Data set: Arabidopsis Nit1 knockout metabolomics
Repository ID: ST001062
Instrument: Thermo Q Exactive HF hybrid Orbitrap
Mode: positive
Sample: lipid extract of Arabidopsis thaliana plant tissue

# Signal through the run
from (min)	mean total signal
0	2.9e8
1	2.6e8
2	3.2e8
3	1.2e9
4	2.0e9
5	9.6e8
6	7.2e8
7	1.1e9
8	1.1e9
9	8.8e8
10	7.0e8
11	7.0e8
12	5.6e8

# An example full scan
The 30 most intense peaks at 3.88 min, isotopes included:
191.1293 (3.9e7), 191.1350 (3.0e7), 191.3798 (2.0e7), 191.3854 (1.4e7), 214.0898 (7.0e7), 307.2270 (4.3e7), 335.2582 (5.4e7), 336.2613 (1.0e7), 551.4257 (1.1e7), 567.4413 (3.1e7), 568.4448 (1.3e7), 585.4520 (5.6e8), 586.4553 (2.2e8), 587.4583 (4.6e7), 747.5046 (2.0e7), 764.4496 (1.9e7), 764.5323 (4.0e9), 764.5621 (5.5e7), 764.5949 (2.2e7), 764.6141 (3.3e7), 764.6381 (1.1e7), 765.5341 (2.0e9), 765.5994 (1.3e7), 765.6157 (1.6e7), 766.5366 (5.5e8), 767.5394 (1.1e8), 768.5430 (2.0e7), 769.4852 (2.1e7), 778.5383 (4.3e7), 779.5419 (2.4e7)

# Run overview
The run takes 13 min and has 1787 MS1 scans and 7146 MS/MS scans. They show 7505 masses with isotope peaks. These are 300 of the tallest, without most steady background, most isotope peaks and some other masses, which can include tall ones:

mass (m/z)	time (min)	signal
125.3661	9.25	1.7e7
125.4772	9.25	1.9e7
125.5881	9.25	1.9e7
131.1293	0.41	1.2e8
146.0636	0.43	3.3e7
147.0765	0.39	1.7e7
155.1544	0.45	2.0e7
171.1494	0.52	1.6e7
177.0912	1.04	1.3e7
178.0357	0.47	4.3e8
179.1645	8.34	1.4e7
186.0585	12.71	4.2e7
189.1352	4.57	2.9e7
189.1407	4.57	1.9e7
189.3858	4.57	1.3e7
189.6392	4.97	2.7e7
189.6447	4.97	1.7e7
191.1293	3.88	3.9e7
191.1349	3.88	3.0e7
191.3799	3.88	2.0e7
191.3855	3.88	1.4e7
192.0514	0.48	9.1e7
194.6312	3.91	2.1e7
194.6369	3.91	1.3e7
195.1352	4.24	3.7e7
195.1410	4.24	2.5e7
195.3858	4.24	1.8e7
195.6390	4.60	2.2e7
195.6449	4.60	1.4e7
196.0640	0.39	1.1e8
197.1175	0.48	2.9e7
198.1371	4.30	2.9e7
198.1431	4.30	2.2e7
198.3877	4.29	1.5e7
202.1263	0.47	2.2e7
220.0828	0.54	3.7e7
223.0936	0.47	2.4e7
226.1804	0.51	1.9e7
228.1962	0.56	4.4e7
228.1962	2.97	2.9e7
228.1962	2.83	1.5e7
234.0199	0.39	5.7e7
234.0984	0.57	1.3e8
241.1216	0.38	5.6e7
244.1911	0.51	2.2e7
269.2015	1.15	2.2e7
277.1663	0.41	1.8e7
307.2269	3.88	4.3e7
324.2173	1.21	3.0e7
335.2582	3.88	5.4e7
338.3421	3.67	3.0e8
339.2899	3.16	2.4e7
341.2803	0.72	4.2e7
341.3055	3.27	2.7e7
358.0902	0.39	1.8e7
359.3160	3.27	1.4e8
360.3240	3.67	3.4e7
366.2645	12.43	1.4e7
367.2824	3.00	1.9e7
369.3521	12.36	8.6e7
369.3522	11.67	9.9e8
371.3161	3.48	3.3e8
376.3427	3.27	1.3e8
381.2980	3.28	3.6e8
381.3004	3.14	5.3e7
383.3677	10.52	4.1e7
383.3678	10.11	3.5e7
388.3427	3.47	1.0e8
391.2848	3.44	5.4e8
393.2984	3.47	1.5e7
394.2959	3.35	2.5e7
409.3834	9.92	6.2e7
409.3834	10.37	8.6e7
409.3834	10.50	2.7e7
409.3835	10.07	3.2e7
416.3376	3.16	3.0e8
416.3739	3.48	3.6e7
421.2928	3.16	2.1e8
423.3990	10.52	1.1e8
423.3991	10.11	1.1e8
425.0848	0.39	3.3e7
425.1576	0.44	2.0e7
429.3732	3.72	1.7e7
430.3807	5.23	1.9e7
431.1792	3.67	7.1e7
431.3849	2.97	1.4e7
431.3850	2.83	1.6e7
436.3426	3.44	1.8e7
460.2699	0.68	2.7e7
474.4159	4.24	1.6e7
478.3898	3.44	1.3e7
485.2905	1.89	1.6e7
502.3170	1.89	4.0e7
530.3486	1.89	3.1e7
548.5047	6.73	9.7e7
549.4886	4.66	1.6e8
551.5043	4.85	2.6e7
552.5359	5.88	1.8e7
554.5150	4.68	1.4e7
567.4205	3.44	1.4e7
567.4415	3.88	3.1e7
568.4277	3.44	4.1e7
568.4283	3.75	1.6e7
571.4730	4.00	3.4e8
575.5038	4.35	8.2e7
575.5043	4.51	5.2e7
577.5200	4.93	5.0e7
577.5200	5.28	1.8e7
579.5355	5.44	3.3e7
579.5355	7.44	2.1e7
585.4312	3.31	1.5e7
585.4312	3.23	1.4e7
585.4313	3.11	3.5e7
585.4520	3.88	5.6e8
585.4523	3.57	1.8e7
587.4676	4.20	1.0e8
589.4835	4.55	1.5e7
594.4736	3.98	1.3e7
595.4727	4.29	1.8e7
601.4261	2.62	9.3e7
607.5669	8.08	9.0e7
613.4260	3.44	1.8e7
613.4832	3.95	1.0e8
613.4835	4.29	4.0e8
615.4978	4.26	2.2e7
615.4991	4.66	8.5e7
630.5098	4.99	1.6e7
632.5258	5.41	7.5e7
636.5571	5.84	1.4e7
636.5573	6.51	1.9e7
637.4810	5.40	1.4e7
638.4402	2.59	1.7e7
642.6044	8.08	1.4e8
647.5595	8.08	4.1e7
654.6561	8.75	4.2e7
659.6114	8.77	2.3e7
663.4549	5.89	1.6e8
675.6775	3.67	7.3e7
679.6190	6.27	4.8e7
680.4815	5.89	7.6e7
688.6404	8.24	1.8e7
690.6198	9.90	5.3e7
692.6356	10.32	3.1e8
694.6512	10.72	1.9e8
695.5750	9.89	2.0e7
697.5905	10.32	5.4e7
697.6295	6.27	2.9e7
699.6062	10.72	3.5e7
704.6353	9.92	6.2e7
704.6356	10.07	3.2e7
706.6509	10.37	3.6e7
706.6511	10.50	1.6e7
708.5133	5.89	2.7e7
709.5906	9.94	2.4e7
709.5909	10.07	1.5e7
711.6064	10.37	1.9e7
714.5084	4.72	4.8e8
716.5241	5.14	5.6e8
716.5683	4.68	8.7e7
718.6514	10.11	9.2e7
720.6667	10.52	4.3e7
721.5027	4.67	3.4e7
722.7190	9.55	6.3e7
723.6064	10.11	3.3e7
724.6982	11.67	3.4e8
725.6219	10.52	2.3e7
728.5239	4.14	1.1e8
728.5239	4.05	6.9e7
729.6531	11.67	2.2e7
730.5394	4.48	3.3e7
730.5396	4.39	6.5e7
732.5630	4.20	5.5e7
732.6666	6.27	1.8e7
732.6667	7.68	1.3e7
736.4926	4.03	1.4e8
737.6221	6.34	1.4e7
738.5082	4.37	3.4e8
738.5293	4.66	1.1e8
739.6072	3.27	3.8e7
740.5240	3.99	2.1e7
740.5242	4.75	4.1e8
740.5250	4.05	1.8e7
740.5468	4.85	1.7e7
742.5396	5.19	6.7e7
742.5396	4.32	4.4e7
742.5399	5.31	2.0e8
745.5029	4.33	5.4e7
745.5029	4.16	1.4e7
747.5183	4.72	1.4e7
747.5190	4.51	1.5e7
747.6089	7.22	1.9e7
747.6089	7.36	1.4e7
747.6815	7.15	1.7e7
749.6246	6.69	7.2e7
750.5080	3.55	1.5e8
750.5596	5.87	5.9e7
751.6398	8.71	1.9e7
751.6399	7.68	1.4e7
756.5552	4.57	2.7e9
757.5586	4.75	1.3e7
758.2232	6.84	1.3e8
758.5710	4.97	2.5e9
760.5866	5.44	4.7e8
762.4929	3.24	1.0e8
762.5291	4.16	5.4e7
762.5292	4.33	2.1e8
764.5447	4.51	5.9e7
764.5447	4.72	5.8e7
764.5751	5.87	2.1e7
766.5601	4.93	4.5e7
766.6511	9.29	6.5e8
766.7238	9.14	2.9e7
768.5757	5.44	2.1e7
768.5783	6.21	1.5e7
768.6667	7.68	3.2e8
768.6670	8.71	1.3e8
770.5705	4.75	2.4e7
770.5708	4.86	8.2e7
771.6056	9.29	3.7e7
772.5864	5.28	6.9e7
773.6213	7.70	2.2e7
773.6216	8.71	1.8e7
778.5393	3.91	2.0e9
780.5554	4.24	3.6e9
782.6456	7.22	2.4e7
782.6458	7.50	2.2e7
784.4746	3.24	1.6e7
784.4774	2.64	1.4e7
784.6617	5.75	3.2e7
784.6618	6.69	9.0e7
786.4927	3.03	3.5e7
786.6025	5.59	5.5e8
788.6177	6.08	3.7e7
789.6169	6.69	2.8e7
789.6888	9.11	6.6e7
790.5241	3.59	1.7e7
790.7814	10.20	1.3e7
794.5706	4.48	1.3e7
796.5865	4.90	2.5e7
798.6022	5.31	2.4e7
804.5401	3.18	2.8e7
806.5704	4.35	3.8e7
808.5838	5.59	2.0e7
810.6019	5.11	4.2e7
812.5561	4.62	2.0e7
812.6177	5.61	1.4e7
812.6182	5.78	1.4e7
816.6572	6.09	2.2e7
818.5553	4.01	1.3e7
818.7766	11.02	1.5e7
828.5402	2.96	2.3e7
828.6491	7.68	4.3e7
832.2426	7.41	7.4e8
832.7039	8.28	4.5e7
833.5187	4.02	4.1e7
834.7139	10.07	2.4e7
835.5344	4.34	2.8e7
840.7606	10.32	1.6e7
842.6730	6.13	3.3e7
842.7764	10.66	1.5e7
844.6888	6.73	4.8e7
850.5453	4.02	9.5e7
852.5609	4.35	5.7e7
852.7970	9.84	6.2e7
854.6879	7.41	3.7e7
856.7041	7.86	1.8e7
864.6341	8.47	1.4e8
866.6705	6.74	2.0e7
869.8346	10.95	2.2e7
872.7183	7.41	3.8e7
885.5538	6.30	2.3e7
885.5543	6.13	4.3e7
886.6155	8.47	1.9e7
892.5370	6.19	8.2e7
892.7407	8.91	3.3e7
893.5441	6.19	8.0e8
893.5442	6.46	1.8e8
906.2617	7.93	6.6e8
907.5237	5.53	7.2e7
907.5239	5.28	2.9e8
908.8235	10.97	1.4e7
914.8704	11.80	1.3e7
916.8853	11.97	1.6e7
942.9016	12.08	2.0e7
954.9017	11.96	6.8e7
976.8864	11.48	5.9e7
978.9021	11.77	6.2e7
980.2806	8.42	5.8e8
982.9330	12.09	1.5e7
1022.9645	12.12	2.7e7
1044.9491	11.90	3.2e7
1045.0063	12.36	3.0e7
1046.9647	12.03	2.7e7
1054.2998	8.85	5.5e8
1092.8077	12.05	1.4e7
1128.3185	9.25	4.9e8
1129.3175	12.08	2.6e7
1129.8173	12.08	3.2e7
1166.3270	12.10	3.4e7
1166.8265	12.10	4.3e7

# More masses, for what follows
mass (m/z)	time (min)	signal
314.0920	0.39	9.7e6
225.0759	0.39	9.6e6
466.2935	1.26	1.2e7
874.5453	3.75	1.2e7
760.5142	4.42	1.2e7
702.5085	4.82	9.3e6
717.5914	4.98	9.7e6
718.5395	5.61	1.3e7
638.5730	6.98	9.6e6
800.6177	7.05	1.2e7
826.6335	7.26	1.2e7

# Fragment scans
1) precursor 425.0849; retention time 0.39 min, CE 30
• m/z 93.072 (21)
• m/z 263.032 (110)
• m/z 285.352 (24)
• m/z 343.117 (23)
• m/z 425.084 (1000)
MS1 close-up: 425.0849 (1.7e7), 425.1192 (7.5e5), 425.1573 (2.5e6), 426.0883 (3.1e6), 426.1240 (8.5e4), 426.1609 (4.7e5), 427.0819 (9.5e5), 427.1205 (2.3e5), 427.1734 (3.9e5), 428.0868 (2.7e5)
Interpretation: [M+Na]+ of C20H18O9; a weak lead is Alizarin-2-glucopyranoside, O=C1c2ccccc2C(=O)c2c1ccc(OC1OC(CO)C(O)C(O)C1O)c2O or something close to it. Confidence 0.51.
Candidates for C20H18O9 [M+Na]+, with the chance of each:
- Alizarin-2-glucopyranoside, O=C1c2ccccc2C(=O)c2c1ccc(OC1OC(CO)C(O)C(O)C1O)c2O: 35%
- O=C1c2cccc(O)c2C(=O)c2c(OC3OC(CO)C(O)C(O)C3O)cccc21: 5%
- not listed: 60%
Peak formulas, by exact mass:
- 263.032 = C14H8NaO4+ (C6H10O5 lost)
- 425.084 = C20H18NaO9+ precursor

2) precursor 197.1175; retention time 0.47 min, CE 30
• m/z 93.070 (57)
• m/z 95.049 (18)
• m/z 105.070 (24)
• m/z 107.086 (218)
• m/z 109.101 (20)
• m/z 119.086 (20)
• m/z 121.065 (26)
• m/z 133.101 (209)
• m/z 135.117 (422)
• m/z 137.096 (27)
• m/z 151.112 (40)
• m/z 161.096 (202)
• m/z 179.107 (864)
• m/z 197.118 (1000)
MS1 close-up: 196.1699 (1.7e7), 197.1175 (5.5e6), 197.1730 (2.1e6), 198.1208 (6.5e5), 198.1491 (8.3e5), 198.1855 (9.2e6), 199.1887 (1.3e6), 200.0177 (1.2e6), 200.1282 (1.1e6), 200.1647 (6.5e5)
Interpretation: Loliolide, C11H16O3, [M+H]+, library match (level 2). SMILES CC1(C)CC(O)CC2(C)OC(=O)C=C12.
Peak formulas, by exact mass:
- 93.070 = C7H9+ (C4H8O3 lost)
- 95.049 = C6H7O+ (C5H10O2 lost)
- 105.070 = C8H9+ (C3H8O3 lost)
- 107.086 = C8H11+ (C3H6O3 lost)
- 109.101 = C8H13+ (C3H4O3 lost)
- 119.086 = C9H11+ (C2H6O3 lost)
- 121.065 = C8H9O+ (C3H8O2 lost)
- 133.101 = C10H13+ (CH2O2 + H2O lost)
- 135.117 = C10H15+ (CH2O3 lost)
- 137.096 = C9H13O+ (C2H4O2 lost)
- 151.112 = C10H15O+ (CH2O2 lost)
- 161.096 = C11H13O+ (2 H2O lost)
- 179.107 = C11H15O2+ (H2O lost)
- 197.118 = C11H17O3+ precursor

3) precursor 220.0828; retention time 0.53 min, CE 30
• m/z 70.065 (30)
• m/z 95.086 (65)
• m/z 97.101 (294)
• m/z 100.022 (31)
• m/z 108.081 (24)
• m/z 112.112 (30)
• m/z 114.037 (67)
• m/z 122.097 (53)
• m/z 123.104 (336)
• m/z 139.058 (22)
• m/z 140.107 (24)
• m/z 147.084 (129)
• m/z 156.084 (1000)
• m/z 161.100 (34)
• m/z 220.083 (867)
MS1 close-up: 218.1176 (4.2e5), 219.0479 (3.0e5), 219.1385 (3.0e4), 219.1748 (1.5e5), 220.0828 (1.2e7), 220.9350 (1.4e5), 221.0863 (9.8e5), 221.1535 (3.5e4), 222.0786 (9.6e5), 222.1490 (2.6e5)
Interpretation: C9H17NOS2, [M+H]+: 7-Methylsulfinylheptyl isothiocyanate or an isomer (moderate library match). S(C)(=O)CCCCCCCN=C=S.
Peak formulas, by exact mass:
- 95.086 = C7H11+ (C2H7NOS2 lost)
- 97.101 = C7H13+ (C2H5NOS2 lost)
- 100.022 = C4H6NS+ (C5H12OS lost)
- 108.081 = C7H10N+
- 112.112 = C7H14N+ (C2H4OS2 lost)
- 114.037 = C5H8NS+ (C4H10OS lost)
- 122.097 = C8H12N+
- 147.084 = C7H15OS+ (C2H3NS lost)
- 156.084 = C8H14NS+ (CH4OS lost)
- 220.083 = C9H18NOS2+ precursor

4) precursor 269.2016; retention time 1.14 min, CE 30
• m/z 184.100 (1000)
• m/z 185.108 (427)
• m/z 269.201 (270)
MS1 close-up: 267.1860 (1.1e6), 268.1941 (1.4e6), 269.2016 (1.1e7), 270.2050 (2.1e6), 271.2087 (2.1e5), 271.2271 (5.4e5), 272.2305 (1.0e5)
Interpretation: 6PPD, C18H24N2, [M+H]+, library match (level 2). SMILES CC(C)CC(C)Nc1ccc(Nc2ccccc2)cc1.
Peak formulas, by exact mass:
- 184.100 = C12H12N2+•
- 185.108 = C12H13N2+ (C6H12 lost)
- 269.201 = C18H25N2+ precursor

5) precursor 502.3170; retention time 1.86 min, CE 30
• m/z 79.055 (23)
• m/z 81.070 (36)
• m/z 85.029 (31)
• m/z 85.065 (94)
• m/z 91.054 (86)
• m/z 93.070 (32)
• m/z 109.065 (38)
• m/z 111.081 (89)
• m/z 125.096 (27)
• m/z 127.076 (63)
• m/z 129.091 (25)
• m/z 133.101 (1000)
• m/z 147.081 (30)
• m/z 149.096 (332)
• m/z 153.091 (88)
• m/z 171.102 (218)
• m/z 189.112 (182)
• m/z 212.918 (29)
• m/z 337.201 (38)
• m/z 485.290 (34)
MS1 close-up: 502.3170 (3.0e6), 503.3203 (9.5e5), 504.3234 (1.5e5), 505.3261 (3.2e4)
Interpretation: Level 3: C29H40O6 | [M+NH4]+ | C1(c2ccc(CCC)cc2)OC(CCC)C2OC(c3ccc(CCC)cc3)OC(C(O)CO)C2O1 or isomer.
Peak formulas, by exact mass:
- 79.055 = C6H7+
- 85.065 = C5H9O+
- 91.054 = C7H7+
- 109.065 = C7H9O+
- 133.101 = C10H13+
- 147.081 = C10H11O+
- 149.096 = C10H13O+
- 153.091 = C9H13O2+
- 171.102 = C9H15O3+
- 189.112 = C9H17O4+
- 485.290 = C29H41O6+ (NH3 lost)

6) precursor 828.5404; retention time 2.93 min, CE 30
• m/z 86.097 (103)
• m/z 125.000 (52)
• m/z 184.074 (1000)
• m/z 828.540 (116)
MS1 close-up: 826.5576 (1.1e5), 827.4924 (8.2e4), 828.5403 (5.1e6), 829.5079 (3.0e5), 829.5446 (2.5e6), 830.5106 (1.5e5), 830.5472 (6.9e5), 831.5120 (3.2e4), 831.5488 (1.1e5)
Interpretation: Likely the lipid PC 36:5;O3 (C44H78NO11P, [M+H]+). Confidence 0.79.
Peak formulas, by exact mass:
- 86.097 = C5H12N+
- 125.000 = C2H6O4P+
- 184.074 = C5H15NO4P+
- 828.540 = C44H79NO11P+ precursor

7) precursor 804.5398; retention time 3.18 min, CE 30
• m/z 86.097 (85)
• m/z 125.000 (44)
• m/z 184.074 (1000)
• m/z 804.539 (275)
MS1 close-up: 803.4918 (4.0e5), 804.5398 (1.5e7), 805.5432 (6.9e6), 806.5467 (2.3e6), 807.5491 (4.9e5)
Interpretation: [M+H]+ of C42H78NO11P; a weak lead is CCCCCCCCCCCCCC(=O)OCC(COP(=O)([O-])OCC[N+](C)(C)C)OC(=O)CCCC=CCC1C(O)CC(O)C1C=CC(O)CCCCC or something close to it. Confidence 0.51. Class: Glycerophospholipids. This ion alone may not settle the call.
Peak formulas, by exact mass:
- 86.097 = C5H12N+
- 125.000 = C2H6O4P+
- 184.074 = C5H15NO4P+
- 804.539 = C42H79NO11P+ precursor

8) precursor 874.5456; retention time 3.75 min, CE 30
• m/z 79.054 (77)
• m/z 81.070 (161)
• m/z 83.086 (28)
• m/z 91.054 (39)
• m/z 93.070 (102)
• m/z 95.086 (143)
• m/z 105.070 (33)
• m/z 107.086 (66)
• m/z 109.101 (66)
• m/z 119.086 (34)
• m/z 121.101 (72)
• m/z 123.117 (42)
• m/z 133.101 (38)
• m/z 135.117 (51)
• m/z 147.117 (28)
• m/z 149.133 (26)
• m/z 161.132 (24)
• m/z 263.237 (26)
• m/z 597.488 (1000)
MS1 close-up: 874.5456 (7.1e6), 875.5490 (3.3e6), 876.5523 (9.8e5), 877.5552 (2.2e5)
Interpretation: phosphatidylinositol; PI 36:5; C45H77O13P; [M+NH4]+.
Peak formulas, by exact mass:
- 79.054 = C6H7+
- 81.070 = C6H9+
- 93.070 = C7H9+
- 95.086 = C7H11+
- 107.086 = C8H11+
- 109.101 = C8H13+
- 123.117 = C9H15+
- 135.117 = C10H15+
- 597.488 = C39H65O4+

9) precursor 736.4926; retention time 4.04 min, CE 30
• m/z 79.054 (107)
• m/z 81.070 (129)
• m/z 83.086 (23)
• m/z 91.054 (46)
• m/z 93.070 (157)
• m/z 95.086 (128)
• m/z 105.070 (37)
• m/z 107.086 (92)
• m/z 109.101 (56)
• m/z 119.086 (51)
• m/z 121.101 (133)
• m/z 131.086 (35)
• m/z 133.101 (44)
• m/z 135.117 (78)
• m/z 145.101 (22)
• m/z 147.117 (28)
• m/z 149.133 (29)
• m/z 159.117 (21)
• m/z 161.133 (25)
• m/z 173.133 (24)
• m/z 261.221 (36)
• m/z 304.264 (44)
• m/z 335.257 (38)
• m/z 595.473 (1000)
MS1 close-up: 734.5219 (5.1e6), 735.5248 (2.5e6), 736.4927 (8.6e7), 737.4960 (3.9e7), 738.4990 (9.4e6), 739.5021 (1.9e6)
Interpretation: [M+H]+ of PE 36:6, C41H70NO8P (rule-based lipid annotation).
Peak formulas, by exact mass:
- 79.054 = C6H7+
- 81.070 = C6H9+
- 91.054 = C7H7+
- 93.070 = C7H9+
- 95.086 = C7H11+
- 107.086 = C8H11+
- 109.101 = C8H13+
- 119.086 = C9H11+
- 133.101 = C10H13+
- 135.117 = C10H15+
- 304.264 = C20H34NO+
- 595.473 = C39H63O4+ (C2H8NO4P lost)

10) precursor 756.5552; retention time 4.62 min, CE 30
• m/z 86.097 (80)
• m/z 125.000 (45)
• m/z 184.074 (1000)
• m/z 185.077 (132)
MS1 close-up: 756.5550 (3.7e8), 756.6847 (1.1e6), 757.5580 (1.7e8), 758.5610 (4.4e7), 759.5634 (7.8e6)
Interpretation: phosphatidylcholine; PC 34:3; C42H78NO8P; [M+H]+.
Peak formulas, by exact mass:
- 86.097 = C5H12N+
- 125.000 = C2H6O4P+
- 184.074 = C5H15NO4P+

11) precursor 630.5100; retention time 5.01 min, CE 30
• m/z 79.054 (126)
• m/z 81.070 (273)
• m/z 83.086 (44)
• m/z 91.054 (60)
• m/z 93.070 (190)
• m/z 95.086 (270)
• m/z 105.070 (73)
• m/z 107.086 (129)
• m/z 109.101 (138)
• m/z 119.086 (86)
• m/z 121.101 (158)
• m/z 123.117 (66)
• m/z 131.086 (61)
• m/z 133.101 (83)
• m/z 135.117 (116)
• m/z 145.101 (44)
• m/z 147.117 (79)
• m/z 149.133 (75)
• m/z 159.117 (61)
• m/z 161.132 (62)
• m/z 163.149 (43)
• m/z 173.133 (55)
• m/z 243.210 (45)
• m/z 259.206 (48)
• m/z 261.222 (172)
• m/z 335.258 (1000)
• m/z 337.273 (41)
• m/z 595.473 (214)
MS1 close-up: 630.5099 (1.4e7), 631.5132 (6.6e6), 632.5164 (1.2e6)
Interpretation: Fragments are those of a diacylglycerol. Mass fits DG 18:3_18:3, C39H64O5, as [M+NH4]+.
Peak formulas, by exact mass:
- 79.054 = C6H7+
- 81.070 = C6H9+
- 83.086 = C6H11+
- 91.054 = C7H7+
- 93.070 = C7H9+
- 95.086 = C7H11+
- 105.070 = C8H9+
- 107.086 = C8H11+
- 109.101 = C8H13+
- 119.086 = C9H11+
- 123.117 = C9H15+
- 131.086 = C10H11+
- 133.101 = C10H13+
- 135.117 = C10H15+
- 145.101 = C11H13+
- 147.117 = C11H15+
- 149.133 = C11H17+
- 159.117 = C12H15+
- 161.132 = C12H17+
- 163.149 = C12H19+
- 173.133 = C13H17+
- 243.210 = C18H27+
- 259.206 = C18H27O+
- 261.222 = C18H29O+
- 335.258 = C21H35O3+
- 595.473 = C39H63O4+ (H2O + NH3 lost)

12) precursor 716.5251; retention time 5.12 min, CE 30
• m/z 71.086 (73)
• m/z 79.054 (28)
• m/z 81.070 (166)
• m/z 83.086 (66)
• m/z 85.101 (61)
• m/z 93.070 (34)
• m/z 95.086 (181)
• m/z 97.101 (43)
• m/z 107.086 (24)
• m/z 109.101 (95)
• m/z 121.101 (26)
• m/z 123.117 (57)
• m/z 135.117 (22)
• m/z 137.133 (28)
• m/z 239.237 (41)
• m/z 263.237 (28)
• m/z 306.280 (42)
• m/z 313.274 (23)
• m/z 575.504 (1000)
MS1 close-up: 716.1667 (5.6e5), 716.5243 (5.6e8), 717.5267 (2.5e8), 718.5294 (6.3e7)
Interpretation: [M+H]+ of PE 34:2, C39H74NO8P (rule-based lipid annotation).
Peak formulas, by exact mass:
- 71.086 = C5H11+
- 81.070 = C6H9+
- 83.086 = C6H11+
- 85.101 = C6H13+
- 95.086 = C7H11+
- 97.101 = C7H13+
- 109.101 = C8H13+
- 123.117 = C9H15+
- 239.237 = C16H31O+
- 306.280 = C20H36NO+
- 575.504 = C37H67O4+ (C2H8NO4P lost)

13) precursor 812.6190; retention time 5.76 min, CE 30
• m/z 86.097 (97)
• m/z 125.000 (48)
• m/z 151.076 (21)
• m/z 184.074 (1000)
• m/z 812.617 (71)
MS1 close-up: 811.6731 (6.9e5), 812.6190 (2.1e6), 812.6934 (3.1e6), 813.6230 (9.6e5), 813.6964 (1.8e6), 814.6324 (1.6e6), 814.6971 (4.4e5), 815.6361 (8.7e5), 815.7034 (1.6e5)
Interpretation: Lipid PC 38:3 (C46H86NO8P, [M+H]+); chains and positions are not fixed. Confidence 0.97.
Peak formulas, by exact mass:
- 86.097 = C5H12N+
- 125.000 = C2H6O4P+
- 184.074 = C5H15NO4P+
- 812.617 = C46H87NO8P+ precursor

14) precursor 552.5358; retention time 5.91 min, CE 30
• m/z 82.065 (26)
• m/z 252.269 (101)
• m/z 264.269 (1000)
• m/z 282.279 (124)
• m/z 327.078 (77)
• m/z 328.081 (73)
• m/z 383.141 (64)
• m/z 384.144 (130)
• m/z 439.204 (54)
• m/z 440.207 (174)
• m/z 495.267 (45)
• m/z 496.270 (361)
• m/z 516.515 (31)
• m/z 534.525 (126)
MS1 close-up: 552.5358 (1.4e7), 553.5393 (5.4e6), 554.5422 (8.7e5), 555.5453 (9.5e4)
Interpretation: Fragments are those of a ceramide. Mass fits Cer 18:1;O2/17:0, C35H69NO3, as [M+H]+.
Peak formulas, by exact mass:
- 252.269 = C17H34N+
- 264.269 = C18H34N+
- 282.279 = C18H36NO+
- 534.525 = C35H68NO2+ (H2O lost)

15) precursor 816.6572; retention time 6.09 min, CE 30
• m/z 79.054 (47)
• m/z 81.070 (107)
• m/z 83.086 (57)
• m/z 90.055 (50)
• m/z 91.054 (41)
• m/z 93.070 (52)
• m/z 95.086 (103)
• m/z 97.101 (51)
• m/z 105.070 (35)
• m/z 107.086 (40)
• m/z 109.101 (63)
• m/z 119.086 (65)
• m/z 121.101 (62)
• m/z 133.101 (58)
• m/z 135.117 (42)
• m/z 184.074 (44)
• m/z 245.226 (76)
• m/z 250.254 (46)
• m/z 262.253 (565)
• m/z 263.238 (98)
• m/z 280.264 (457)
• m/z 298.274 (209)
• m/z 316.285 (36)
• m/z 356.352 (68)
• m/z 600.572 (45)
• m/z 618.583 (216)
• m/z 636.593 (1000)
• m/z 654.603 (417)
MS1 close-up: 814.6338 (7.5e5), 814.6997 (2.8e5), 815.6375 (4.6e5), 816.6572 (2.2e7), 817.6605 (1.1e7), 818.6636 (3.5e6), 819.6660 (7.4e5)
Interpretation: Tentatively the lipid HexCer 40:1;O4 (C46H89NO10, [M+H]+). Confidence 0.68.
Peak formulas, by exact mass:
- 79.054 = C6H7+
- 81.070 = C6H9+
- 83.086 = C6H11+
- 90.055 = C3H8NO2+
- 91.054 = C7H7+
- 93.070 = C7H9+
- 95.086 = C7H11+
- 97.101 = C7H13+
- 109.101 = C8H13+
- 119.086 = C9H11+
- 133.101 = C10H13+
- 135.117 = C10H15+
- 245.226 = C18H29+
- 250.254 = C17H32N+
- 262.253 = C18H32N+
- 263.238 = C18H31O+
- 280.264 = C18H34NO+
- 298.274 = C18H36NO2+
- 356.352 = C22H46NO2+
- 618.583 = C40H76NO3+ (C6H14O7 lost)
- 636.593 = C40H78NO4+ (C6H12O6 lost)
- 654.603 = C40H80NO5+ (C6H10O5 lost)

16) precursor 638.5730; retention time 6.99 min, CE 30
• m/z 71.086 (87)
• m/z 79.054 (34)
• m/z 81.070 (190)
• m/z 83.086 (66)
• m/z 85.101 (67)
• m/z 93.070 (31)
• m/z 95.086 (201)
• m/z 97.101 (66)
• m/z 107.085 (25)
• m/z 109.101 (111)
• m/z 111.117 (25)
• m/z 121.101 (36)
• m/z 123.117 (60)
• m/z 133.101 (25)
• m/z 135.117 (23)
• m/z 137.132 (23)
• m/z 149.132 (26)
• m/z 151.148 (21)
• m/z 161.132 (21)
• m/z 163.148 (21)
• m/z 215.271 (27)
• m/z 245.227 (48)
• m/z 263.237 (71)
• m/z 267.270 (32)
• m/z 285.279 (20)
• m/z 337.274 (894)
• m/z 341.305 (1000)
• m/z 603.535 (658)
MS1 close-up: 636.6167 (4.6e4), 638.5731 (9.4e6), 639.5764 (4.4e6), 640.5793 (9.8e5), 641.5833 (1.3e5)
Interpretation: The fragments point to diacylglycerol: DG 18:0_18:2, C39H72O5, [M+NH4]+.
Peak formulas, by exact mass:
- 71.086 = C5H11+
- 81.070 = C6H9+
- 83.086 = C6H11+
- 85.101 = C6H13+
- 95.086 = C7H11+
- 97.101 = C7H13+
- 109.101 = C8H13+
- 123.117 = C9H15+
- 245.227 = C18H29+
- 263.237 = C18H31O+
- 337.274 = C21H37O3+
- 341.305 = C21H41O3+
- 603.535 = C39H71O4+ (H2O + NH3 lost)

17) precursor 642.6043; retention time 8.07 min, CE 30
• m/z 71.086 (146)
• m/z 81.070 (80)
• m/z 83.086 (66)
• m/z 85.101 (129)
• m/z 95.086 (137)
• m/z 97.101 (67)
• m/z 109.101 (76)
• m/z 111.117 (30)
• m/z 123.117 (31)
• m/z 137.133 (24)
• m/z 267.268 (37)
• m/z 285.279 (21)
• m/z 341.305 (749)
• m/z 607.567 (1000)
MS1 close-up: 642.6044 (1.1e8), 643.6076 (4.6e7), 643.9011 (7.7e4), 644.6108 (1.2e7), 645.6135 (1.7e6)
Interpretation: DG 18:0_18:0, C39H76O5, [M+NH4]+; diacylglycerol by its class-specific fragments.
Peak formulas, by exact mass:
- 71.086 = C5H11+
- 81.070 = C6H9+
- 83.086 = C6H11+
- 85.101 = C6H13+
- 95.086 = C7H11+
- 97.101 = C7H13+
- 109.101 = C8H13+
- 341.305 = C21H41O3+
- 607.567 = C39H75O4+ (H2O + NH3 lost)

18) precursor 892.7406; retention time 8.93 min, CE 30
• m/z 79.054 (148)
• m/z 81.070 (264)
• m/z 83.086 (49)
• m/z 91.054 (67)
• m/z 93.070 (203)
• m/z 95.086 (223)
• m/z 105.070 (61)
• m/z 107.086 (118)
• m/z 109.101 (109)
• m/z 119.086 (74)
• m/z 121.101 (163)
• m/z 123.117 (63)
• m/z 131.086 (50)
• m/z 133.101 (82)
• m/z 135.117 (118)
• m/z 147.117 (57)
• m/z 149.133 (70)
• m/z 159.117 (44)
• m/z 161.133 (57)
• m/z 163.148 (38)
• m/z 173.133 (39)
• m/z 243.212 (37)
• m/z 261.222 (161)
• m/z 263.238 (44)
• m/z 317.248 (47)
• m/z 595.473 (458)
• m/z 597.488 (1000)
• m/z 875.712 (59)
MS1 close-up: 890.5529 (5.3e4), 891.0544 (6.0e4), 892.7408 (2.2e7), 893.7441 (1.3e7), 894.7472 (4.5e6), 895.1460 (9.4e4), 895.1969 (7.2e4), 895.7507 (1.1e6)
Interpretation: Level 3: TG 54:8 | C57H94O6 | [M+NH4]+. Only the total of carbons and double bonds is known.
Peak formulas, by exact mass:
- 79.054 = C6H7+
- 81.070 = C6H9+
- 83.086 = C6H11+
- 91.054 = C7H7+
- 93.070 = C7H9+
- 95.086 = C7H11+
- 105.070 = C8H9+
- 107.086 = C8H11+
- 109.101 = C8H13+
- 119.086 = C9H11+
- 123.117 = C9H15+
- 131.086 = C10H11+
- 133.101 = C10H13+
- 135.117 = C10H15+
- 147.117 = C11H15+
- 149.133 = C11H17+
- 159.117 = C12H15+
- 161.133 = C12H17+
- 261.222 = C18H29O+
- 263.238 = C18H31O+
- 317.248 = C21H33O2+
- 595.473 = C39H63O4+
- 597.488 = C39H65O4+
- 875.712 = C57H95O6+ (NH3 lost)

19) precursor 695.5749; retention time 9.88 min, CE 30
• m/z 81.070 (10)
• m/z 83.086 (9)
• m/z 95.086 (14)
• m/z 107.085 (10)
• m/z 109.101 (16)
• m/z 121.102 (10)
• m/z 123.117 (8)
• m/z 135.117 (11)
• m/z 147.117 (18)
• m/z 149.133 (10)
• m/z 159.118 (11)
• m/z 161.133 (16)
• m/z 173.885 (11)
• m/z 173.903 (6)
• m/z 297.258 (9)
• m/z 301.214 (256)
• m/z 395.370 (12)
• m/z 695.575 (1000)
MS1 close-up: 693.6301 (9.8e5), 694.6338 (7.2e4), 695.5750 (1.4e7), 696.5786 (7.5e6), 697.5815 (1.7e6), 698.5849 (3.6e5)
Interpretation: [M+Na]+ of C47H76O2; probably SE 29:2/18:3, CCC=CCC=CCC=CCCCCCCCC(=O)OC1CCC2(C)C(=CCC3C2CCC2(C)C(C(C)C=CC(CC)C(C)C)CCC32)C1 or a near isomer. Confidence 0.87.
Candidates for C47H76O2 [M+Na]+, with the chance of each:
- SE 29:2/18:3, CCC=CCC=CCC=CCCCCCCCC(=O)OC1CCC2(C)C(=CCC3C2CCC2(C)C(C(C)C=CC(CC)C(C)C)CCC32)C1: 37%
- not listed: 63%
Peak formulas, by exact mass:
- 95.086 = C7H11+
- 109.101 = C8H13+
- 135.117 = C10H15+
- 147.117 = C11H15+
- 159.118 = C12H15+
- 161.133 = C12H17+
- 301.214 = C18H30NaO2+
- 695.575 = C47H76NaO2+ precursor

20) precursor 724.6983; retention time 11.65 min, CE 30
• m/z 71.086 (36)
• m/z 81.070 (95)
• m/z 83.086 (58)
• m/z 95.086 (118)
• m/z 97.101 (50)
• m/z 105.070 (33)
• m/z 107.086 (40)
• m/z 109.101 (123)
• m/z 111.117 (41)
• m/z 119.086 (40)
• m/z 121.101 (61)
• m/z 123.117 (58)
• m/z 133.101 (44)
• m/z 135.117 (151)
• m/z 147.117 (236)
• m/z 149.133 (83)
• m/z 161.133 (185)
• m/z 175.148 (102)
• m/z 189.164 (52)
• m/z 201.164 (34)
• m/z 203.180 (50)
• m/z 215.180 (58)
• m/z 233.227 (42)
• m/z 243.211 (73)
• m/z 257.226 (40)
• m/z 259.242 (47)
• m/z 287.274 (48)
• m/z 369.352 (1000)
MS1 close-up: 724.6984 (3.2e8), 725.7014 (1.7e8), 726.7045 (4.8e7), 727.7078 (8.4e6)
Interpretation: [M+NH4]+ of CE 22:1, C49H86O2 (rule-based lipid annotation).
Peak formulas, by exact mass:
- 81.070 = C6H9+
- 83.086 = C6H11+
- 95.086 = C7H11+
- 97.101 = C7H13+
- 109.101 = C8H13+
- 111.117 = C8H15+
- 119.086 = C9H11+
- 123.117 = C9H15+
- 133.101 = C10H13+
- 135.117 = C10H15+
- 147.117 = C11H15+
- 149.133 = C11H17+
- 161.133 = C12H17+
- 175.148 = C13H19+
- 189.164 = C14H21+
- 203.180 = C15H23+
- 215.180 = C16H23+
- 233.227 = C17H29+
- 243.211 = C18H27+
- 257.226 = C19H29+
- 259.242 = C19H31+
- 287.274 = C21H35+
- 369.352 = C27H45+

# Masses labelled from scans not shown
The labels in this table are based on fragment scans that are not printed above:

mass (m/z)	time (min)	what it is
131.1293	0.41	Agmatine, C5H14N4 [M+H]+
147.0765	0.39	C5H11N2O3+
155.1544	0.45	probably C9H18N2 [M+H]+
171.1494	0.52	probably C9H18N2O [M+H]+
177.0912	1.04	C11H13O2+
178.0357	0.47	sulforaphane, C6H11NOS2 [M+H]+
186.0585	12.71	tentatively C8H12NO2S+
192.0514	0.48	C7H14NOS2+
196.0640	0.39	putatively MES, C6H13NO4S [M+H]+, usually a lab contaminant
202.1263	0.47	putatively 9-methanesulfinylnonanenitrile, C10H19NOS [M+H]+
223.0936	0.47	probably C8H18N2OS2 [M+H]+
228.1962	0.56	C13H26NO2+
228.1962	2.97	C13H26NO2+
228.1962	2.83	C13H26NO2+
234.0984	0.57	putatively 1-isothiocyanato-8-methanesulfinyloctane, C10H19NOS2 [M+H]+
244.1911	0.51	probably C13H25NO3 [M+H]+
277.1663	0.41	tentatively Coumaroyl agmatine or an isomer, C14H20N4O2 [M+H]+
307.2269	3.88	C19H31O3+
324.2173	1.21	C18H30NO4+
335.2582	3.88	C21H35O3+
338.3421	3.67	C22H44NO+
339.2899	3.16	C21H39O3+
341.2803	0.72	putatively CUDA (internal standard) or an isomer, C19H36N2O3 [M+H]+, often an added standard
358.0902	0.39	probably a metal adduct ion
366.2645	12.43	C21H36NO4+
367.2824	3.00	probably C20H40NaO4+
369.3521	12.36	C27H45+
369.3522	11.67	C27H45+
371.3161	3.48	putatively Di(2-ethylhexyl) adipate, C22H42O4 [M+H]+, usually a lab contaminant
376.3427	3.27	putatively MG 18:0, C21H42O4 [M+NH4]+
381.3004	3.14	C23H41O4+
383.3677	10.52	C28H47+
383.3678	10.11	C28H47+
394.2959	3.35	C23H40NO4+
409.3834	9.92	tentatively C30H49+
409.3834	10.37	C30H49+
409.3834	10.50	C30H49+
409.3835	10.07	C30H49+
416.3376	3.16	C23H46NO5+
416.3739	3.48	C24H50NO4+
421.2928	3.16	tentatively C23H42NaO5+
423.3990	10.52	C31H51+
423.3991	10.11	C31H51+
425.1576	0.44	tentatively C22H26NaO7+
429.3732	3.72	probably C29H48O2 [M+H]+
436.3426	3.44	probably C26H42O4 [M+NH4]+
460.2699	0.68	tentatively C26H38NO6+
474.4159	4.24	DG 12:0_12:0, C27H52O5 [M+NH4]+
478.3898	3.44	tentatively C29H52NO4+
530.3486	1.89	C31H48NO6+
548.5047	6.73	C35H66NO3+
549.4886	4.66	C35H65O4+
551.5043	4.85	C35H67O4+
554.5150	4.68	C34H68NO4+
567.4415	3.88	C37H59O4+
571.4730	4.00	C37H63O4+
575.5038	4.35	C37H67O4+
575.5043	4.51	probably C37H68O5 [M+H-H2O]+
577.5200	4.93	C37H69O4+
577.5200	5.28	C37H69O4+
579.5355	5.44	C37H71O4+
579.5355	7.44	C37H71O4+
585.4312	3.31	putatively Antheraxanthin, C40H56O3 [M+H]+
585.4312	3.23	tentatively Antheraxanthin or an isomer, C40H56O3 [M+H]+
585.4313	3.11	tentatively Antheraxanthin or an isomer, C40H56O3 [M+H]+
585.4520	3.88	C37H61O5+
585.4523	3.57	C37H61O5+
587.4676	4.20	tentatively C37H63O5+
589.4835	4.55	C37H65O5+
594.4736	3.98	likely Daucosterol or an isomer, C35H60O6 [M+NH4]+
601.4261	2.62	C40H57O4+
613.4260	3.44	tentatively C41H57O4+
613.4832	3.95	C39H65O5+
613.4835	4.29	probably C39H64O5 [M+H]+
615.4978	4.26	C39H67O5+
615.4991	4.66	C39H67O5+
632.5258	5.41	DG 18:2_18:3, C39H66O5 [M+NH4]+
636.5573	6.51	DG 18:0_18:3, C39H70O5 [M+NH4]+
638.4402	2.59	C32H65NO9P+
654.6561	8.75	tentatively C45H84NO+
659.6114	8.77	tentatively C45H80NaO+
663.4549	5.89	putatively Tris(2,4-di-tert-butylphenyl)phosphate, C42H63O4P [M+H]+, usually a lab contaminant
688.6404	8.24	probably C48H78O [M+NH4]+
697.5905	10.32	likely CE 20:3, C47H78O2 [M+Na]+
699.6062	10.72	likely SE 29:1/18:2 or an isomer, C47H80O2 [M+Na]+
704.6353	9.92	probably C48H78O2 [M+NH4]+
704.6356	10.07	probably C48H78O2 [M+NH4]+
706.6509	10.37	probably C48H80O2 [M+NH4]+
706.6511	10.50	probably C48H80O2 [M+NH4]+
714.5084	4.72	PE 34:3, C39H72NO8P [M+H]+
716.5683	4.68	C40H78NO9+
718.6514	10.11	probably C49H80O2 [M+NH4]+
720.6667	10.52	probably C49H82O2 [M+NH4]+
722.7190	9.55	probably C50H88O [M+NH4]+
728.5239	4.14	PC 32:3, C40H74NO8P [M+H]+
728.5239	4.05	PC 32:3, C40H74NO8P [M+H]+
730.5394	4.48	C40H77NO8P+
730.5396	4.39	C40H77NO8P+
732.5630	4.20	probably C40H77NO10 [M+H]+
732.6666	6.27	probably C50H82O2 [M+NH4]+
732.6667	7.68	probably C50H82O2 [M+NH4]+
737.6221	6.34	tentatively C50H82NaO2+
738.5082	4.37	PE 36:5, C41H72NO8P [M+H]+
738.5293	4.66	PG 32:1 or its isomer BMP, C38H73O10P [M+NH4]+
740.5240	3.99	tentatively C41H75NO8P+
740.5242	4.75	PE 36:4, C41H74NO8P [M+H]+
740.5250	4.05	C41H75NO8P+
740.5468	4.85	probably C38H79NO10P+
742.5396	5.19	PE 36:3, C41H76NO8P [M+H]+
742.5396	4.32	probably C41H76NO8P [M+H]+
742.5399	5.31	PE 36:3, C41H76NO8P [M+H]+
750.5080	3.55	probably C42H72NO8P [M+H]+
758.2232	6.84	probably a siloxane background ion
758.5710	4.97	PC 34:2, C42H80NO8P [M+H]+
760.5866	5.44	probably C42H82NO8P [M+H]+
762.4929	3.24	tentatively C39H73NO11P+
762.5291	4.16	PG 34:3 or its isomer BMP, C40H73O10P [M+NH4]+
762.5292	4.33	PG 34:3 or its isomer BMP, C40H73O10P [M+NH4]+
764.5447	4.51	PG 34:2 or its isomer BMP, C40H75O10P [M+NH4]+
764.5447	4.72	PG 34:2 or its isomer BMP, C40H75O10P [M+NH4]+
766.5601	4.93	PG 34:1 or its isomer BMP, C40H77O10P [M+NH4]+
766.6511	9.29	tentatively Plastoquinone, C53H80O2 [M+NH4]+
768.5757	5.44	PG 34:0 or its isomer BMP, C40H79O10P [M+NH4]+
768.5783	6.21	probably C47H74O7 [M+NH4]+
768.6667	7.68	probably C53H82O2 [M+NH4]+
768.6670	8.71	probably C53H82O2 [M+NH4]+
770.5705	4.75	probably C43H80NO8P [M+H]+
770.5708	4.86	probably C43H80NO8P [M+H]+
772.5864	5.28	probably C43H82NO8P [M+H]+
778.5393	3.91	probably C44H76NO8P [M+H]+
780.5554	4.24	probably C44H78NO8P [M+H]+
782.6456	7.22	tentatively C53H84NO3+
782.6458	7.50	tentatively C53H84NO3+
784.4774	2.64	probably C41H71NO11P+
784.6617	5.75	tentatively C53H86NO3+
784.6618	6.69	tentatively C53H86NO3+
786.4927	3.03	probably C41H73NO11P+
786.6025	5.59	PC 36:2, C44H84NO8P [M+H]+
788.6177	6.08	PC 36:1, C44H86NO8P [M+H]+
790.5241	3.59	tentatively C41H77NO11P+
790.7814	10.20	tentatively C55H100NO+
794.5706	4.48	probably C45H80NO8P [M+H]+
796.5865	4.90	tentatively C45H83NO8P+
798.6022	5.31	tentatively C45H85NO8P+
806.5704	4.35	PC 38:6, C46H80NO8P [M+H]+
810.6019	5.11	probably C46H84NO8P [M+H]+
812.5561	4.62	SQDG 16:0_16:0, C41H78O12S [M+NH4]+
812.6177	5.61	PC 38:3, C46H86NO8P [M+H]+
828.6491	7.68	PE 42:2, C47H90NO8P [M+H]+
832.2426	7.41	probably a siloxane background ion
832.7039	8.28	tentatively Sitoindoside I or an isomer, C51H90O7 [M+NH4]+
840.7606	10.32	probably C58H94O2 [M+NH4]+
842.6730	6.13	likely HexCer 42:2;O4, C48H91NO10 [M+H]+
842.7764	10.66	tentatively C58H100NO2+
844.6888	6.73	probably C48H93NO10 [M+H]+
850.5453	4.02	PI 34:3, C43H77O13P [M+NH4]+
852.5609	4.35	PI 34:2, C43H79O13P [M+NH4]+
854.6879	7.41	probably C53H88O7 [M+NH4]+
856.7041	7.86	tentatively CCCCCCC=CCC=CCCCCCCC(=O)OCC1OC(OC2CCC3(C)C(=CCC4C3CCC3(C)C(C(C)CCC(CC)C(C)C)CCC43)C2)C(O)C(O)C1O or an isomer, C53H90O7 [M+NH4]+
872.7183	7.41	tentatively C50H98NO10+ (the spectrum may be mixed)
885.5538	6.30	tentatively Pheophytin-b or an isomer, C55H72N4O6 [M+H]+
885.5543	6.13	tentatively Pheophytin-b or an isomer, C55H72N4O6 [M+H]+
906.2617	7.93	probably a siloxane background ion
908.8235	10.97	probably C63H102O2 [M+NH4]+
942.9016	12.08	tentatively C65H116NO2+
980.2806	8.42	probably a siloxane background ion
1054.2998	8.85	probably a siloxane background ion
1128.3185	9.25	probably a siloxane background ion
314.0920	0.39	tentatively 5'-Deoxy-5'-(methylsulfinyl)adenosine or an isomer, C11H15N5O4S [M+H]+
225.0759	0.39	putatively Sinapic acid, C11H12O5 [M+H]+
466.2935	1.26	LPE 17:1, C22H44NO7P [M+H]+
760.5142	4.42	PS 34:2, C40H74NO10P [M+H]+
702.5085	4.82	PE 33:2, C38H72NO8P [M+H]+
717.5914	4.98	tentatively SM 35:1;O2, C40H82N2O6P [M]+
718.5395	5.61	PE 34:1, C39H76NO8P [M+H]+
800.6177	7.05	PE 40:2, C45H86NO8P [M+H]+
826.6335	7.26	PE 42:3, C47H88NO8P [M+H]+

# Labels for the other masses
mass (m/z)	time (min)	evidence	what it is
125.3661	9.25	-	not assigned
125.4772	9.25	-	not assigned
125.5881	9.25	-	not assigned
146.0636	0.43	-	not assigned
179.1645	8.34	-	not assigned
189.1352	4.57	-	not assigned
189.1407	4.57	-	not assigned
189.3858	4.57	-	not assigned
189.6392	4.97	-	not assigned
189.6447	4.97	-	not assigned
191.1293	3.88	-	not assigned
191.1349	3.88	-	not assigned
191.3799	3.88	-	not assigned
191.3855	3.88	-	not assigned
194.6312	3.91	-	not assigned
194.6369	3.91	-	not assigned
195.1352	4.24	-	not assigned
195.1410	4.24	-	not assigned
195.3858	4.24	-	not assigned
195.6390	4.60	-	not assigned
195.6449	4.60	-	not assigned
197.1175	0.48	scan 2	putatively Loliolide, C11H16O3 [M+H]+
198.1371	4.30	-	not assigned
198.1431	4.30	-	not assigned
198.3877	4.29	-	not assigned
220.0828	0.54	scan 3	tentatively 7-Methylsulfinylheptyl isothiocyanate or an isomer, C9H17NOS2 [M+H]+
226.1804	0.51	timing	probably [M+H-H2O]+ of the molecule that gives 244.1911 (C13H25NO3)
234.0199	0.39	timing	probably [M+K]+ of the molecule that gives 196.0640 (putatively MES), usually a lab contaminant
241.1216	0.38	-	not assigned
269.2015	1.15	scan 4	putatively 6PPD, C18H24N2 [M+H]+, usually a lab contaminant
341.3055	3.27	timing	probably [M+H-H2O]+ of the molecule that gives 376.3427 (putatively MG 18:0)
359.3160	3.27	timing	probably [M+H]+ of the molecule that gives 376.3427 (putatively MG 18:0)
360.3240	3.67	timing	probably [M+Na]+ of the molecule that gives 338.3421 (C22H43NO)
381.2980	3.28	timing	probably [M+Na]+ of the molecule that gives 376.3427 (putatively MG 18:0)
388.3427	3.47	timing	probably [M+NH4]+ of the molecule that gives 371.3161 (putatively Di(2-ethylhexyl) adipate), usually a lab contaminant
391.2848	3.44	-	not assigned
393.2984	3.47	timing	probably [M+Na]+ of the molecule that gives 371.3161 (putatively Di(2-ethylhexyl) adipate), usually a lab contaminant
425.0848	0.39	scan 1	tentatively Alizarin-2-glucopyranoside or an isomer, C20H18O9 [M+Na]+
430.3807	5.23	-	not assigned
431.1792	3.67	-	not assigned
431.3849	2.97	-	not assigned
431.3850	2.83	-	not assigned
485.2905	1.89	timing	probably [M+H]+ of the molecule that gives 502.3170 (C29H40O6)
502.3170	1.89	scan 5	tentatively CCCc1ccc(C2OC(C(O)CO)C3OC(c4ccc(CCC)cc4)OC(CCC)C3O2)cc1 or an isomer, C29H40O6 [M+NH4]+
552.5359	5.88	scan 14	Cer 18:1;O2/17:0, C35H69NO3 [M+H]+
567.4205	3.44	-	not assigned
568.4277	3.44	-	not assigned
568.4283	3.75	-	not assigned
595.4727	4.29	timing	probably [M+H-H2O]+ of the molecule that gives 613.4835 (C39H64O5)
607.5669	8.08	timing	probably [M+H-H2O]+ of the molecule that gives 642.6044 (DG 18:0_18:0)
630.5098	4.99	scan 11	DG 18:3_18:3, C39H64O5 [M+NH4]+
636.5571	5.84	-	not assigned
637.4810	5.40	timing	probably [M+Na]+ of the molecule that gives 632.5258 (DG 18:2_18:3)
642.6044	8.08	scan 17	DG 18:0_18:0, C39H76O5 [M+NH4]+
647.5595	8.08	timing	probably [M+Na]+ of the molecule that gives 642.6044 (DG 18:0_18:0)
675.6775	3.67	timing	probably [2M+H]+ of the molecule that gives 338.3421 (C22H43NO)
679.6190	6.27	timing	probably [M+H-2H2O]+ of the molecule that gives 732.6666 (C50H82O2)
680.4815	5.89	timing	probably [M+NH4]+ of the molecule that gives 663.4549 (putatively Tris(2,4-di-tert-butylphenyl)phosphate), usually a lab contaminant
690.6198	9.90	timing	probably [M+NH4]+ of the molecule that gives 695.5750 (likely SE 29:2/18:3 or an isomer)
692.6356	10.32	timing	probably [M+NH4]+ of the molecule that gives 697.5905 (likely CE 20:3)
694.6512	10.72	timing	probably [M+NH4]+ of the molecule that gives 699.6062 (likely SE 29:1/18:2 or an isomer)
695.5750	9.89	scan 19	likely SE 29:2/18:3 or an isomer, C47H76O2 [M+Na]+
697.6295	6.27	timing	probably [M+H-H2O]+ of the molecule that gives 732.6666 (C50H82O2)
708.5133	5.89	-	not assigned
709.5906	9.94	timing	probably [M+Na]+ of the molecule that gives 704.6353 (C48H78O2)
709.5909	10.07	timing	probably [M+Na]+ of the molecule that gives 704.6356 (C48H78O2)
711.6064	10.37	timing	probably [M+Na]+ of the molecule that gives 706.6509 (C48H80O2)
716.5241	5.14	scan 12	PE 34:2, C39H74NO8P [M+H]+
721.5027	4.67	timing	probably [M+H]+ of the molecule that gives 738.5293 (PG 32:1 or its isomer BMP)
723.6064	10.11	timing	probably [M+Na]+ of the molecule that gives 718.6514 (C49H80O2)
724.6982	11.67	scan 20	CE 22:1, C49H86O2 [M+NH4]+
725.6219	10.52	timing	probably [M+Na]+ of the molecule that gives 720.6667 (C49H82O2)
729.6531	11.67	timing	probably [M+Na]+ of the molecule that gives 724.6982 (CE 22:1)
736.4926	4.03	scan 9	PE 36:6, C41H70NO8P [M+H]+
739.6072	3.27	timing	probably [2M+Na]+ of the molecule that gives 376.3427 (putatively MG 18:0)
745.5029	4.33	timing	probably [M+H]+ of the molecule that gives 762.5292 (PG 34:3 or its isomer BMP)
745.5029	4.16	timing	probably [M+H]+ of the molecule that gives 762.5291 (PG 34:3 or its isomer BMP)
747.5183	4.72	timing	probably [M+H]+ of the molecule that gives 764.5447 (PG 34:2 or its isomer BMP)
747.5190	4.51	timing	probably [M+H]+ of the molecule that gives 764.5447 (PG 34:2 or its isomer BMP)
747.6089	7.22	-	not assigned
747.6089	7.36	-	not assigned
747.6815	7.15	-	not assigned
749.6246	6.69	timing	probably [M+H-H2O]+ of the molecule that gives 784.6618 (tentatively C53H82O3)
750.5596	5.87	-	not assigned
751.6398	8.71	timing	probably [M+H]+ of the molecule that gives 768.6670 (C53H82O2)
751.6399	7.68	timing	probably [M+H]+ of the molecule that gives 768.6667 (C53H82O2)
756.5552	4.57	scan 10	PC 34:3, C42H78NO8P [M+H]+
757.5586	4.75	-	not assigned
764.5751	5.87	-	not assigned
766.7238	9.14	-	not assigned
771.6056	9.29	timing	probably [M+Na]+ of the molecule that gives 766.6511 (tentatively Plastoquinone)
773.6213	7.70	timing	probably [M+Na]+ of the molecule that gives 768.6667 (C53H82O2)
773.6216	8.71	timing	probably [M+Na]+ of the molecule that gives 768.6670 (C53H82O2)
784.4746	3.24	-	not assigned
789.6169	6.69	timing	probably [M+Na]+ of the molecule that gives 784.6618 (tentatively C53H82O3)
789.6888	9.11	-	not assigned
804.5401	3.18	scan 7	tentatively CCCCCCCCCCCCCC(=O)OCC(COP(=O)([O-])OCC[N+](C)(C)C)OC(=O)CCCC=CCC1C(O)CC(O)C1C=CC(O)CCCCC or an isomer, C42H78NO11P [M+H]+
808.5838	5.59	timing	probably [M+Na]+ of the molecule that gives 786.6025 (PC 36:2)
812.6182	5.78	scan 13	PC 38:3, C46H86NO8P [M+H]+
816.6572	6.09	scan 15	tentatively HexCer 40:1;O4, C46H89NO10 [M+H]+
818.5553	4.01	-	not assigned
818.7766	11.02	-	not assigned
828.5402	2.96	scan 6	likely PC 36:5;O3, C44H78NO11P [M+H]+
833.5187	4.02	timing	probably [M+H]+ of the molecule that gives 850.5453 (PI 34:3)
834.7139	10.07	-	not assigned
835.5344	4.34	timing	probably [M+H]+ of the molecule that gives 852.5609 (PI 34:2)
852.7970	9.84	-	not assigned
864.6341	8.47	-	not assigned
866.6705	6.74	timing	probably [M+Na]+ of the molecule that gives 844.6888 (C48H93NO10)
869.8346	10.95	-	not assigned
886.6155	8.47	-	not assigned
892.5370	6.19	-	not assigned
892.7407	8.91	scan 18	TG 54:8, C57H94O6 [M+NH4]+
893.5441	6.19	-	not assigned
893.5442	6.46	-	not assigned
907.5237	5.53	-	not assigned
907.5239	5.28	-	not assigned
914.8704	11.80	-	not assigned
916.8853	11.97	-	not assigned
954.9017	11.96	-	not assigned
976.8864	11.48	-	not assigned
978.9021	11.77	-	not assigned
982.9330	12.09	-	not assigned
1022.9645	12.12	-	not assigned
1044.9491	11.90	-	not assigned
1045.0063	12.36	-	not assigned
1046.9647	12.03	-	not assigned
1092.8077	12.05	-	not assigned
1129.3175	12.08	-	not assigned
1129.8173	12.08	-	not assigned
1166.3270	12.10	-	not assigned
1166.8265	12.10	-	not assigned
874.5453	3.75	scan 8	PI 36:5, C45H77O13P [M+NH4]+
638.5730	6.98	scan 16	DG 18:0_18:2, C39H72O5 [M+NH4]+

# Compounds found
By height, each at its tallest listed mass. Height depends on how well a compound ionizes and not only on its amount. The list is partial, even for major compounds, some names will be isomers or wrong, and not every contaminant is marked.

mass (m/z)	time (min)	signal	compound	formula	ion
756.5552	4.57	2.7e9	PC 34:3	C42H78NO8P	[M+H]+
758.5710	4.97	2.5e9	PC 34:2	C42H80NO8P	[M+H]+
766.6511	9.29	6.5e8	tentatively Plastoquinone	C53H80O2	[M+NH4]+
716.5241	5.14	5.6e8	PE 34:2	C39H74NO8P	[M+H]+
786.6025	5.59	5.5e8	PC 36:2	C44H84NO8P	[M+H]+
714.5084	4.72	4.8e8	PE 34:3	C39H72NO8P	[M+H]+
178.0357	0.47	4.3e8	sulforaphane	C6H11NOS2	[M+H]+
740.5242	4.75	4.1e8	PE 36:4	C41H74NO8P	[M+H]+
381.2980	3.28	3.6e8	putatively MG 18:0	C21H42O4	probably [M+Na]+
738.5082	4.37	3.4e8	PE 36:5	C41H72NO8P	[M+H]+
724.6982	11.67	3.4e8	CE 22:1	C49H86O2	[M+NH4]+
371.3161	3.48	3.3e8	putatively Di(2-ethylhexyl) adipate, usually a lab contaminant	C22H42O4	[M+H]+
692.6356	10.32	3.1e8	likely CE 20:3	C47H78O2	probably [M+NH4]+
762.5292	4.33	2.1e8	PG 34:3 or its isomer BMP	C40H73O10P	[M+NH4]+
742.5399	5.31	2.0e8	PE 36:3	C41H76NO8P	[M+H]+
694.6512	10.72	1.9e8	likely SE 29:1/18:2 or an isomer	C47H80O2	probably [M+NH4]+
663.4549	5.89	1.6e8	putatively Tris(2,4-di-tert-butylphenyl)phosphate, usually a lab contaminant	C42H63O4P	[M+H]+
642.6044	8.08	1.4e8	DG 18:0_18:0	C39H76O5	[M+NH4]+
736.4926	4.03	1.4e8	PE 36:6	C41H70NO8P	[M+H]+
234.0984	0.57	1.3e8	putatively 1-isothiocyanato-8-methanesulfinyloctane	C10H19NOS2	[M+H]+
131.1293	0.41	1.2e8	Agmatine	C5H14N4	[M+H]+
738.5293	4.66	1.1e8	PG 32:1 or its isomer BMP	C38H73O10P	[M+NH4]+
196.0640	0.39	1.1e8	putatively MES, usually a lab contaminant	C6H13NO4S	[M+H]+
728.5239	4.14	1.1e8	PC 32:3	C40H74NO8P	[M+H]+
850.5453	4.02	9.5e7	PI 34:3	C43H77O13P	[M+NH4]+
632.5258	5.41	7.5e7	DG 18:2_18:3	C39H66O5	[M+NH4]+
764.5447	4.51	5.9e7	PG 34:2 or its isomer BMP	C40H75O10P	[M+NH4]+
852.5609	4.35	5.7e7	PI 34:2	C43H79O13P	[M+NH4]+
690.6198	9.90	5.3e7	likely SE 29:2/18:3 or an isomer	C47H76O2	probably [M+NH4]+
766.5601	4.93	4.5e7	PG 34:1 or its isomer BMP	C40H77O10P	[M+NH4]+
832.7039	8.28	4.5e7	tentatively Sitoindoside I or an isomer	C51H90O7	[M+NH4]+
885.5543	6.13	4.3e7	tentatively Pheophytin-b or an isomer	C55H72N4O6	[M+H]+
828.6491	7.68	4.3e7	PE 42:2	C47H90NO8P	[M+H]+
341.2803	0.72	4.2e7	putatively CUDA (internal standard) or an isomer, often an added standard	C19H36N2O3	[M+H]+
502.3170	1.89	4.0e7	tentatively CCCc1ccc(C2OC(C(O)CO)C3OC(c4ccc(CCC)cc4)OC(CCC)C3O2)cc1 or an isomer	C29H40O6	[M+NH4]+
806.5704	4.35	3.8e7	PC 38:6	C46H80NO8P	[M+H]+
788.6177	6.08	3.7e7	PC 36:1	C44H86NO8P	[M+H]+
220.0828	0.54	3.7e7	tentatively 7-Methylsulfinylheptyl isothiocyanate or an isomer	C9H17NOS2	[M+H]+
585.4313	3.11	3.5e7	tentatively Antheraxanthin or an isomer	C40H56O3	[M+H]+
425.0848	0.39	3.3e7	tentatively Alizarin-2-glucopyranoside or an isomer	C20H18O9	[M+Na]+
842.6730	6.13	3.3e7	likely HexCer 42:2;O4	C48H91NO10	[M+H]+
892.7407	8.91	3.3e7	TG 54:8	C57H94O6	[M+NH4]+
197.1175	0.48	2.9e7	putatively Loliolide	C11H16O3	[M+H]+
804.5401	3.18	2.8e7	tentatively CCCCCCCCCCCCCC(=O)OCC(COP(=O)([O-])OCC[N+](C)(C)C)OC(=O)CCCC=CCC1C(O)CC(O)C1C=CC(O)CCCCC or an isomer	C42H78NO11P	[M+H]+
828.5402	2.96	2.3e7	likely PC 36:5;O3	C44H78NO11P	[M+H]+
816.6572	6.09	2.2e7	tentatively HexCer 40:1;O4	C46H89NO10	[M+H]+
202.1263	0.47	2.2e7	putatively 9-methanesulfinylnonanenitrile	C10H19NOS	[M+H]+
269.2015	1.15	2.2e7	putatively 6PPD, usually a lab contaminant	C18H24N2	[M+H]+
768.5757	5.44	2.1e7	PG 34:0 or its isomer BMP	C40H79O10P	[M+NH4]+
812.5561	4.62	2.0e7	SQDG 16:0_16:0	C41H78O12S	[M+NH4]+
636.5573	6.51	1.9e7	DG 18:0_18:3	C39H70O5	[M+NH4]+
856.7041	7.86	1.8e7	tentatively CCCCCCC=CCC=CCCCCCCC(=O)OCC1OC(OC2CCC3(C)C(=CCC4C3CCC3(C)C(C(C)CCC(CC)C(C)C)CCC43)C2)C(O)C(O)C1O or an isomer	C53H90O7	[M+NH4]+
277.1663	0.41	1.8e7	tentatively Coumaroyl agmatine or an isomer	C14H20N4O2	[M+H]+
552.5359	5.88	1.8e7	Cer 18:1;O2/17:0	C35H69NO3	[M+H]+
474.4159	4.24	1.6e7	DG 12:0_12:0	C27H52O5	[M+NH4]+
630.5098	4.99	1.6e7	DG 18:3_18:3	C39H64O5	[M+NH4]+
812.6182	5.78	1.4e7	PC 38:3	C46H86NO8P	[M+H]+
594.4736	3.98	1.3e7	likely Daucosterol or an isomer	C35H60O6	[M+NH4]+
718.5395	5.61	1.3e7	PE 34:1	C39H76NO8P	[M+H]+
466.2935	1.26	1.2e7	LPE 17:1	C22H44NO7P	[M+H]+
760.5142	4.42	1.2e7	PS 34:2	C40H74NO10P	[M+H]+
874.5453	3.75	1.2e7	PI 36:5	C45H77O13P	[M+NH4]+
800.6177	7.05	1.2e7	PE 40:2	C45H86NO8P	[M+H]+
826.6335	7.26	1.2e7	PE 42:3	C47H88NO8P	[M+H]+
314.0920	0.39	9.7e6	tentatively 5'-Deoxy-5'-(methylsulfinyl)adenosine or an isomer	C11H15N5O4S	[M+H]+
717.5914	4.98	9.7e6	tentatively SM 35:1;O2	C40H82N2O6P	[M]+
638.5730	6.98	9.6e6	DG 18:0_18:2	C39H72O5	[M+NH4]+
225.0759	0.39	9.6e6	putatively Sinapic acid	C11H12O5	[M+H]+
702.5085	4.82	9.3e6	PE 33:2	C38H72NO8P	[M+H]+